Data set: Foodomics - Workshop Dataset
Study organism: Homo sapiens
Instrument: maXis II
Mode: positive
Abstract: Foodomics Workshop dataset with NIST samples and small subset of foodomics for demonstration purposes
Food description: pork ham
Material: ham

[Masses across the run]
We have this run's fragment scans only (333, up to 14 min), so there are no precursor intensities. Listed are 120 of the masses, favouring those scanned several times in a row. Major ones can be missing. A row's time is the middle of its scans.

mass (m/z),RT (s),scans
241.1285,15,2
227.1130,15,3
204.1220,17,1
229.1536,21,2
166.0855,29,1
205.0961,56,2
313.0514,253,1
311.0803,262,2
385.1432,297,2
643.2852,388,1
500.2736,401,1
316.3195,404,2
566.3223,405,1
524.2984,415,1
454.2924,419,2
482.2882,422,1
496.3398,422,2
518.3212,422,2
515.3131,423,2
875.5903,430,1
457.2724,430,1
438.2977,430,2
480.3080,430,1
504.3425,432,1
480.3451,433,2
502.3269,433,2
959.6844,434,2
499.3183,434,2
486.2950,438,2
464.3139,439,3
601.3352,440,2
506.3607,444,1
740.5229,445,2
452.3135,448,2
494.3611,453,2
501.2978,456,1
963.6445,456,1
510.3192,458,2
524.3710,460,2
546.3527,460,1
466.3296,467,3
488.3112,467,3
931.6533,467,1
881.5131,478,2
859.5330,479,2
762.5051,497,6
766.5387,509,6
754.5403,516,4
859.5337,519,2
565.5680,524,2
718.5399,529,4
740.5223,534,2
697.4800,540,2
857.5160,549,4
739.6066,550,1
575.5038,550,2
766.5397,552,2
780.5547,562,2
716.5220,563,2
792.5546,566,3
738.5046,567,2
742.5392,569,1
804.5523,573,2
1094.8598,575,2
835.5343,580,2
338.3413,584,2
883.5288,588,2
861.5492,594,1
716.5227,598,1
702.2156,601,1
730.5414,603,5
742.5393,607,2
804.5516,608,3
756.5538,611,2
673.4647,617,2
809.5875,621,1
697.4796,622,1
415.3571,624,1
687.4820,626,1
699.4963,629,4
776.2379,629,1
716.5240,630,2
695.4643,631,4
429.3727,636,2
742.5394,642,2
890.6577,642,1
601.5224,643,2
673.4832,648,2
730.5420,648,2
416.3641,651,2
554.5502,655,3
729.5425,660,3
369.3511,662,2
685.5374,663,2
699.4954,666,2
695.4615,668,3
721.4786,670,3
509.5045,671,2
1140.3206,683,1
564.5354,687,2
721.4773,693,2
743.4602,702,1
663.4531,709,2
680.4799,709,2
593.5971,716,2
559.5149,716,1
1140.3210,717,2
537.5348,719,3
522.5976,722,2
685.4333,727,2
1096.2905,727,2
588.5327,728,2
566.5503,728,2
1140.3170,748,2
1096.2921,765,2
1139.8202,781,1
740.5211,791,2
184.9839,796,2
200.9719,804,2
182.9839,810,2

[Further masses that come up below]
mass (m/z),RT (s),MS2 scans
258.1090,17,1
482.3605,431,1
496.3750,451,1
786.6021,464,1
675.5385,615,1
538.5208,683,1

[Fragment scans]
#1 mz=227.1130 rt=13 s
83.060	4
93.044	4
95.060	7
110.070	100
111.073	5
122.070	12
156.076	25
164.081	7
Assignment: Level 2: Carnosine | C9H14N4O3 | [M+H]+ | NCCC(O)=NC(Cc1cnc[nH]1)C(=O)O Stereochemistry is not determined.
Fragment ions:
83.060 C4H7N2+
93.044 C5H5N2+
95.060 C5H7N2+
110.070 C5H8N3+ histidine immonium
122.070 C6H8N3+
156.076 C6H10N3O2+ (loss of C3H5NO)
164.081 C8H10N3O+ (loss of CH5NO2)

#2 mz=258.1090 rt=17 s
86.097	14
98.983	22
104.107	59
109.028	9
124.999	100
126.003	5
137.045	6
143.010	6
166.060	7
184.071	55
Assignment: Putatively Glycero-3-phosphocholine (C8H20NO6P, [M+H]+): C[N+](C)(C)CCOP(=O)([O-])OCC(O)CO.
Fragment ions:
86.097 C5H12N+
98.983 H4O4P+
104.107 C5H14NO+ choline
124.999 C2H6O4P+
184.071 C5H15NO4P+ phosphocholine head group

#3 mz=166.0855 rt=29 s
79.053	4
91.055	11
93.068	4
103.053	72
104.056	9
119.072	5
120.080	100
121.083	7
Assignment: Neutral formula C9H11NO2 ([M+H]+); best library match Phenylalanine, SMILES NC(Cc1ccccc1)C(=O)O.
Fragment ions:
79.053 C6H7+ (loss of C3H5NO2)
91.055 C7H7+ benzyl/tropylium
103.053 C8H7+ (loss of CH5NO2)
120.080 C8H10N+ phenylalanine immonium

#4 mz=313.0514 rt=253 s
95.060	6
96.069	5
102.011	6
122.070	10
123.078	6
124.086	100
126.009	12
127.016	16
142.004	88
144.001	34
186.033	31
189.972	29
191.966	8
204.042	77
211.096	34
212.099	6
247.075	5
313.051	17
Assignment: Tentatively Cc1cc(C)nc(NS(=O)(=O)c2ccc(N)c(Cl)c2)n1 (C12H13ClN4O2S, [M+H]+). (p = 0.65). Class: Benzene and substituted derivatives.
Chance of each structure for C12H13ClN4O2S [M+H]+:
Cc1cc(C)nc(NS(=O)(=O)c2ccc(N)c(Cl)c2)n1: 0.65
Cc1cc(C)nc(NS(=O)(=O)c2ccc(N)cc2Cl)n1: 0.05
not listed: 0.30
Fragment ions:
95.060 C5H7N2+
122.070 C6H8N3+
124.086 C6H10N3+
126.009 C6H5ClN+
142.004 C6H5ClNO+
186.033 C6H8N3O2S+
189.972 C6H5ClNO2S+
204.042 C11H9ClN2+•
211.096 C12H11N4+
313.051 C12H14ClN4O2S+ (precursor)

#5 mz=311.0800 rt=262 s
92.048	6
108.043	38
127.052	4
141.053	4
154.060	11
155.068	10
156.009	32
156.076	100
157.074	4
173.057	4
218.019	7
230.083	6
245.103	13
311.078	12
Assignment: C12H14N4O4S, seen as [M+H]+. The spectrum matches Sulfadimethoxine, COc1cc(NS(=O)(=O)c2ccc(N)cc2)nc(OC)n1 (MSI level 2). Ambiguous: Sulfadoxine (COc1ncnc(NS(=O)(=O)c2ccc(N)cc2)c1OC) fits too.
Fragment ions:
92.048 C6H6N+
108.043 C6H6NO+
154.060 C6H8N3O2+
156.009 C4H4N4OS+•
156.076 C6H10N3O2+
245.103 C12H13N4O2+ (loss of H2O2S)
311.078 C12H15N4O4S+ (precursor)

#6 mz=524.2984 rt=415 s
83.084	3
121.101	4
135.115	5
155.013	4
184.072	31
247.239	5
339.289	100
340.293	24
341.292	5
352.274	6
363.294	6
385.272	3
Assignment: A weak lead: LPS 18:1, C24H46NO9P, [M+H]+. (p = 0.63).
Fragment ions:
121.101 C9H13+
135.115 C10H15+
184.072 C5H15NO4P+
247.239 C18H31+
339.289 C21H39O3+

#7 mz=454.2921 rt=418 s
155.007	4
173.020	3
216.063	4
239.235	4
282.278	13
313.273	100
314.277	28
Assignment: [M+H]+ of LPE 16:0, C21H44NO7P (rule-based lipid annotation). The spectrum gives chain length, not branching or attachment site.
Fragment ions:
216.063 C5H15NO6P+
282.278 C18H36NO+
313.273 C19H37O3+

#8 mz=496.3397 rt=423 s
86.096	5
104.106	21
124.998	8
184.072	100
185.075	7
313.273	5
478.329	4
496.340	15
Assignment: LPC 16:0, C24H50NO7P, [M+H]+; lysophosphatidylcholine by its class-specific fragments. Branching and the place of the chain on the backbone are not determined.
Fragment ions:
86.096 C5H12N+
104.106 C5H14NO+
124.998 C2H6O4P+
184.072 C5H15NO4P+
313.273 C19H37O3+
496.340 C24H51NO7P+ (precursor)

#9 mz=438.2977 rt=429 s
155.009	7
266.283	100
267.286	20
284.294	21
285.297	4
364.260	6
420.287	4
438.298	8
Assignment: Lipid LPE O-16:1 (C21H44NO6P, [M+H]+), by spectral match. Double-bond position and branching are not determined.
Fragment ions:
155.009 C3H8O5P+
266.283 C18H36N+
284.294 C18H38NO+
364.260 C18H39NO4P+ (loss of C3H6O2)
438.298 C21H45NO6P+ (precursor)

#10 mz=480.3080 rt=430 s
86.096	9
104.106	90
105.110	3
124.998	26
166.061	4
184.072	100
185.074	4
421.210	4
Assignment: Lipid: LPC 15:1 (C23H46NO7P, [M+H]+). Double-bond position and branching are not determined.
Fragment ions:
86.096 C5H12N+
104.106 C5H14NO+
124.998 C2H6O4P+
166.061 C5H13NO3P+
184.072 C5H15NO4P+

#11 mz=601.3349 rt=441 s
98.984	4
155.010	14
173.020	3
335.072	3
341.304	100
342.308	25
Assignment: Likely the lipid LPI 18:0 (C27H53O12P, [M+H]+). (p = 0.78).
Fragment ions:
98.984 H4O4P+
155.010 C3H8O5P+
341.304 C21H41O3+

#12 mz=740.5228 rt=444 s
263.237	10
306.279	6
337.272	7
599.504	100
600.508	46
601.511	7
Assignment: Level 3: PE 36:4 | C41H74NO8P | [M+H]+. Only the total of carbons and double bonds is known.
Fragment ions:
337.272 C21H37O3+

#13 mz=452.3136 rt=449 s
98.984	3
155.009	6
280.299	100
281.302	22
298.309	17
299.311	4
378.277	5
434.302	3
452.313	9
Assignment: A weak lead: LPE O-17:1, C22H46NO6P, [M+H]+. (p = 0.63).
Fragment ions:
155.009 C3H8O5P+
280.299 C19H38N+
298.309 C19H40NO+
452.313 C22H47NO6P+ (precursor)

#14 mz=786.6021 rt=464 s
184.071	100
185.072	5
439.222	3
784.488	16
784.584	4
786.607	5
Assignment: Fragments are those of a phosphatidylcholine. Mass fits PC 36:2, C44H84NO8P, as [M+H]+.
Fragment ions:
184.071 C5H15NO4P+

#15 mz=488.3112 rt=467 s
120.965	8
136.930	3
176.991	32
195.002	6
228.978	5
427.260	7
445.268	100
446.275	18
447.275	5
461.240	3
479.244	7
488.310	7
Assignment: A weak lead: LPE O-18:1, C23H48NO6P, [M+Na]+. (p = 0.63).
Fragment ions:
176.991 C3H7NaO5P+
195.002 C3H9NaO6P+
445.268 C21H43NaO6P+ (loss of C2H5N)
488.310 C23H48NNaO6P+ (precursor)

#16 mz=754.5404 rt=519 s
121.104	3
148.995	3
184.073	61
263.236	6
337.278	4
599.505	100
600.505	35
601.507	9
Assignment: Level 3: PC 34:4 | C42H76NO8P | [M+H]+. Only the total of carbons and double bonds is known.
Fragment ions:
184.073 C5H15NO4P+
263.236 C18H31O+

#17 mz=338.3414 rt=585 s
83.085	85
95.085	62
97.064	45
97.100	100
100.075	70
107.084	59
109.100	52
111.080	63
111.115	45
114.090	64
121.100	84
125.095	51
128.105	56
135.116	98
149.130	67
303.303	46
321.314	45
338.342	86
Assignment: C22H43NO, seen as [M+H]+: FA 22:1 amide. The chain is known only by its carbons and double bonds. (fatty acid amide).
Fragment ions:
83.085 C6H11+
95.085 C7H11+
97.064 C6H9O+
97.100 C7H13+
100.075 C5H10NO+
107.084 C8H11+
109.100 C8H13+
111.080 C7H11O+
114.090 C6H12NO+
121.100 C9H13+
125.095 C8H13O+
128.105 C7H14NO+
135.116 C10H15+
303.303 C22H39+ (loss of H2O + NH3)
321.314 C22H41O+ (loss of NH3)
338.342 C22H44NO+ (precursor)

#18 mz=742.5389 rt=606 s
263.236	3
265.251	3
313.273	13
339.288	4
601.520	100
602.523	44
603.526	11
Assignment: Lipid: PE 36:3 (C41H76NO8P, [M+H]+).
Fragment ions:
313.273 C19H37O3+

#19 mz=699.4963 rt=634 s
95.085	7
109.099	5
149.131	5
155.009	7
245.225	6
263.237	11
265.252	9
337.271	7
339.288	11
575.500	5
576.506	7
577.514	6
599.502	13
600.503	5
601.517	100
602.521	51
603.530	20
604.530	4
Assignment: [M+H]+ of PA 36:3, C39H71O8P. (p = 0.96).
Fragment ions:
95.085 C7H11+
149.131 C11H17+
155.009 C3H8O5P+
245.225 C18H29+
265.252 C18H33O+
337.271 C21H37O3+
339.288 C21H39O3+
575.500 C37H67O4+
577.514 C37H69O4+
599.502 C39H67O4+
601.517 C39H69O4+ (loss of H3PO4)
602.521 C39H70O4+•
603.530 C39H71O4+ (loss of HO4P)

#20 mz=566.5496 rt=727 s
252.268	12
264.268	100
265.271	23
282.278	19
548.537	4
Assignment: The fragments point to ceramide: Cer 18:1;O2/18:0, C36H71NO3, [M+H]+. Double-bond positions are not determined.
Fragment ions:
252.268 C17H34N+
264.268 C18H34N+
282.278 C18H36NO+

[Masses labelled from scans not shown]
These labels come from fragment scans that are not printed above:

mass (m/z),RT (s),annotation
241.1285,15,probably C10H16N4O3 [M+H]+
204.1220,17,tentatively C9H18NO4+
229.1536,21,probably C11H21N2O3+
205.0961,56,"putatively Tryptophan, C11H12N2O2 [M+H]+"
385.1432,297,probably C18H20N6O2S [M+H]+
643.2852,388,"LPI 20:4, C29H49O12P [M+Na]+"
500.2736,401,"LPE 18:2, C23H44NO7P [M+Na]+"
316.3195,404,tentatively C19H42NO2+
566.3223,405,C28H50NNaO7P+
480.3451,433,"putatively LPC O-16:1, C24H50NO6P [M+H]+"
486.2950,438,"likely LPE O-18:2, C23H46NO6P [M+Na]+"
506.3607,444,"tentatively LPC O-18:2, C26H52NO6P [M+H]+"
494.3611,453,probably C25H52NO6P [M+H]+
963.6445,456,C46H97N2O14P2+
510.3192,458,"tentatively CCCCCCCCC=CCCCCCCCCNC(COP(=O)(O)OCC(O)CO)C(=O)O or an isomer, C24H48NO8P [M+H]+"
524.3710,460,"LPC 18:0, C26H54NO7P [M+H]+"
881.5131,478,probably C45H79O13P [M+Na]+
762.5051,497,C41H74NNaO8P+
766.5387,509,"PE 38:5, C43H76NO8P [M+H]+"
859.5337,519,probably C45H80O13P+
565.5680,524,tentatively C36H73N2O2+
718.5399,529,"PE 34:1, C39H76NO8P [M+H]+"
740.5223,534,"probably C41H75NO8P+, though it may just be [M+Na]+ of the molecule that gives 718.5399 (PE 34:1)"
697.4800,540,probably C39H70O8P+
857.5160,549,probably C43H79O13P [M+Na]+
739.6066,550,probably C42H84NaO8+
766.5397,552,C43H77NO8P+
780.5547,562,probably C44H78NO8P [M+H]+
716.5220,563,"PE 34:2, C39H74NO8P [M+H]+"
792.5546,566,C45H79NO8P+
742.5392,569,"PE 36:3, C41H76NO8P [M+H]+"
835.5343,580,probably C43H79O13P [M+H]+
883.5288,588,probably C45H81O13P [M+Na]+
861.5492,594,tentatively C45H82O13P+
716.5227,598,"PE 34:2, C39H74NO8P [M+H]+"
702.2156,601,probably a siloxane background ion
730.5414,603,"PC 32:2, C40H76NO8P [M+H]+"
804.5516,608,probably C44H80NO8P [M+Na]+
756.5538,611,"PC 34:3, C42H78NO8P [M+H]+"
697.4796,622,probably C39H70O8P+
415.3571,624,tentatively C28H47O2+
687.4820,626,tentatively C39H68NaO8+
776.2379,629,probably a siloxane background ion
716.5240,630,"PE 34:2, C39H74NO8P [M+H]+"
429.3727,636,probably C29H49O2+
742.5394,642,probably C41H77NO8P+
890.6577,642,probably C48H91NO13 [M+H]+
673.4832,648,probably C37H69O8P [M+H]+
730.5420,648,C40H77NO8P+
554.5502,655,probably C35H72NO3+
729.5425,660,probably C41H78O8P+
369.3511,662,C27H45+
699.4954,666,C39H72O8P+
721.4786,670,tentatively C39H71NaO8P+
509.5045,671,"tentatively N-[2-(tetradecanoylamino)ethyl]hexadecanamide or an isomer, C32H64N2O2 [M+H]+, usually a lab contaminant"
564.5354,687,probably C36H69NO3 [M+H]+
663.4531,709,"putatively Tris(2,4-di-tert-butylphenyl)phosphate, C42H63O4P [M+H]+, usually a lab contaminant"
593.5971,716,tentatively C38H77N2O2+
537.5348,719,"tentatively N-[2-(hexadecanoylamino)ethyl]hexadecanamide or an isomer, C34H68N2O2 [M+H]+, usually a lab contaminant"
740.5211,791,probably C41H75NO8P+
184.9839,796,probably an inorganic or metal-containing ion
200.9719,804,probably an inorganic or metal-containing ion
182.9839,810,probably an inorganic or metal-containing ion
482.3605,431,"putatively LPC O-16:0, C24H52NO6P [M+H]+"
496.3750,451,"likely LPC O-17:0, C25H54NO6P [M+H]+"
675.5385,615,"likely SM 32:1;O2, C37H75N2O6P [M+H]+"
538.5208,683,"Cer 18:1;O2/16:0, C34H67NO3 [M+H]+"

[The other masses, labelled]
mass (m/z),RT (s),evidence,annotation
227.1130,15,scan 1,"putatively Carnosine, C9H14N4O3 [M+H]+"
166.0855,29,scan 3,"putatively Phenylalanine, C9H11NO2 [M+H]+"
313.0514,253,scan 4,"tentatively Cc1cc(C)nc(NS(=O)(=O)c2ccc(N)c(Cl)c2)n1, C12H13ClN4O2S [M+H]+, often an added standard"
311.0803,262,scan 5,"putatively Sulfadimethoxine or an isomer, C12H14N4O4S [M+H]+, often an added standard"
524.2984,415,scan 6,"tentatively LPS 18:1, C24H46NO9P [M+H]+"
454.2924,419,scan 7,"LPE 16:0, C21H44NO7P [M+H]+"
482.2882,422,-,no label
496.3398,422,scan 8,"LPC 16:0, C24H50NO7P [M+H]+"
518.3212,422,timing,probably [M+Na]+ of the molecule that gives 496.3398 (LPC 16:0)
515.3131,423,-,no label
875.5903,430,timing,probably [2M+H]+ of the molecule that gives 438.2977 (putatively LPE O-16:1)
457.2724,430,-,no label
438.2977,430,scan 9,"putatively LPE O-16:1, C21H44NO6P [M+H]+"
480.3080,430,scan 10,"LPC 15:1, C23H46NO7P [M+H]+"
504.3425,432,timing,probably [M+Na]+ of the molecule that gives 482.3605 (putatively LPC O-16:0)
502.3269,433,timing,probably [M+Na]+ of the molecule that gives 480.3451 (putatively LPC O-16:1)
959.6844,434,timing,probably [2M+H]+ of the molecule that gives 480.3451 (putatively LPC O-16:1)
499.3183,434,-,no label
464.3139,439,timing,probably [M+H]+ of the molecule that gives 486.2950 (likely LPE O-18:2)
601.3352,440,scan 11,"likely LPI 18:0, C27H53O12P [M+H]+"
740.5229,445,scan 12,"PE 36:4, C41H74NO8P [M+H]+"
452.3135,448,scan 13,"tentatively LPE O-17:1, C22H46NO6P [M+H]+"
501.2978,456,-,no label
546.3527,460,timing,probably [M+Na]+ of the molecule that gives 524.3710 (LPC 18:0)
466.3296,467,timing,probably [M+H]+ of the molecule that gives 488.3112 (tentatively LPE O-18:1)
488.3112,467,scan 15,"tentatively LPE O-18:1, C23H48NO6P [M+Na]+"
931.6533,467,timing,probably [2M+H]+ of the molecule that gives 488.3112 (tentatively LPE O-18:1)
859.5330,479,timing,probably [M+H]+ of the molecule that gives 881.5131 (C45H79O13P)
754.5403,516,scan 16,"PC 34:4, C42H76NO8P [M+H]+"
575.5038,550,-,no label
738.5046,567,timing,probably [M+Na]+ of the molecule that gives 716.5220 (PE 34:2)
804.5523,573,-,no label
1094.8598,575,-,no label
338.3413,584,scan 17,"putatively FA 22:1 amide, C22H43NO [M+H]+, usually a lab contaminant"
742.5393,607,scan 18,"PE 36:3, C41H76NO8P [M+H]+"
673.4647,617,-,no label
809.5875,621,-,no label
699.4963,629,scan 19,"PA 36:3, C39H71O8P [M+H]+"
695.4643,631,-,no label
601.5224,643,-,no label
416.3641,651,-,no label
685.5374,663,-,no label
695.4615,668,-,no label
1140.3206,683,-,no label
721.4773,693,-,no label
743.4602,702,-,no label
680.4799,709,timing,"probably [M+NH4]+ of the molecule that gives 663.4531 (putatively Tris(2,4-di-tert-butylphenyl)phosphate), usually a lab contaminant"
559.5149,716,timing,"probably [M+Na]+ of the molecule that gives 537.5348 (tentatively N-[2-(hexadecanoylamino)ethyl]hexadecanamide or an isomer), usually a lab contaminant"
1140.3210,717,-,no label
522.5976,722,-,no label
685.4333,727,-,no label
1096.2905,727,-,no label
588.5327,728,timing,probably [M+Na]+ of the molecule that gives 566.5503 (Cer 18:1;O2/18:0)
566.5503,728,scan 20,"Cer 18:1;O2/18:0, C36H71NO3 [M+H]+"
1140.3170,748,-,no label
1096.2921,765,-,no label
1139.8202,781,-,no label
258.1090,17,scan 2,"putatively Glycero-3-phosphocholine, C8H20NO6P [M+H]+"
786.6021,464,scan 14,"PC 36:2, C44H84NO8P [M+H]+"

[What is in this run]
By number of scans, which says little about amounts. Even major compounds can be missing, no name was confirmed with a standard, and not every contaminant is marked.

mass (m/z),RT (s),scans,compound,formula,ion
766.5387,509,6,PE 38:5,C43H76NO8P,[M+H]+
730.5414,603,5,PC 32:2,C40H76NO8P,[M+H]+
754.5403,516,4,PC 34:4,C42H76NO8P,[M+H]+
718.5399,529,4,PE 34:1,C39H76NO8P,[M+H]+
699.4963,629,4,PA 36:3,C39H71O8P,[M+H]+
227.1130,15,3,putatively Carnosine,C9H14N4O3,[M+H]+
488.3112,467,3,tentatively LPE O-18:1,C23H48NO6P,[M+Na]+
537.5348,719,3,"tentatively N-[2-(hexadecanoylamino)ethyl]hexadecanamide or an isomer, usually a lab contaminant",C34H68N2O2,[M+H]+
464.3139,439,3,likely LPE O-18:2,C23H46NO6P,probably [M+H]+
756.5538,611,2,PC 34:3,C42H78NO8P,[M+H]+
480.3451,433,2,putatively LPC O-16:1,C24H50NO6P,[M+H]+
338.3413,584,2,"putatively FA 22:1 amide, usually a lab contaminant",C22H43NO,[M+H]+
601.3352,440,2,likely LPI 18:0,C27H53O12P,[M+H]+
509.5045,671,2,"tentatively N-[2-(tetradecanoylamino)ethyl]hexadecanamide or an isomer, usually a lab contaminant",C32H64N2O2,[M+H]+
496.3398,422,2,LPC 16:0,C24H50NO7P,[M+H]+
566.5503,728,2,Cer 18:1;O2/18:0,C36H71NO3,[M+H]+
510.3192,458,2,tentatively CCCCCCCCC=CCCCCCCCCNC(COP(=O)(O)OCC(O)CO)C(=O)O or an isomer,C24H48NO8P,[M+H]+
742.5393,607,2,PE 36:3,C41H76NO8P,[M+H]+
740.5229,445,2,PE 36:4,C41H74NO8P,[M+H]+
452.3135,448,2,tentatively LPE O-17:1,C22H46NO6P,[M+H]+
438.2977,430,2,putatively LPE O-16:1,C21H44NO6P,[M+H]+
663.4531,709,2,"putatively Tris(2,4-di-tert-butylphenyl)phosphate, usually a lab contaminant",C42H63O4P,[M+H]+
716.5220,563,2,PE 34:2,C39H74NO8P,[M+H]+
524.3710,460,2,LPC 18:0,C26H54NO7P,[M+H]+
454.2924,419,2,LPE 16:0,C21H44NO7P,[M+H]+
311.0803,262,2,"putatively Sulfadimethoxine or an isomer, often an added standard",C12H14N4O4S,[M+H]+
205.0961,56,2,putatively Tryptophan,C11H12N2O2,[M+H]+
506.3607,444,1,tentatively LPC O-18:2,C26H52NO6P,[M+H]+
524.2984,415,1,tentatively LPS 18:1,C24H46NO9P,[M+H]+
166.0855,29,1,putatively Phenylalanine,C9H11NO2,[M+H]+
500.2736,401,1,LPE 18:2,C23H44NO7P,[M+Na]+
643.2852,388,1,LPI 20:4,C29H49O12P,[M+Na]+
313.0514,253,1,"tentatively Cc1cc(C)nc(NS(=O)(=O)c2ccc(N)c(Cl)c2)n1, often an added standard",C12H13ClN4O2S,[M+H]+
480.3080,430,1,LPC 15:1,C23H46NO7P,[M+H]+
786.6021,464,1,PC 36:2,C44H84NO8P,[M+H]+
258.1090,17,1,putatively Glycero-3-phosphocholine,C8H20NO6P,[M+H]+
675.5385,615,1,likely SM 32:1;O2,C37H75N2O6P,[M+H]+
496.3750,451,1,likely LPC O-17:0,C25H54NO6P,[M+H]+
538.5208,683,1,Cer 18:1;O2/16:0,C34H67NO3,[M+H]+
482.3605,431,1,putatively LPC O-16:0,C24H52NO6P,[M+H]+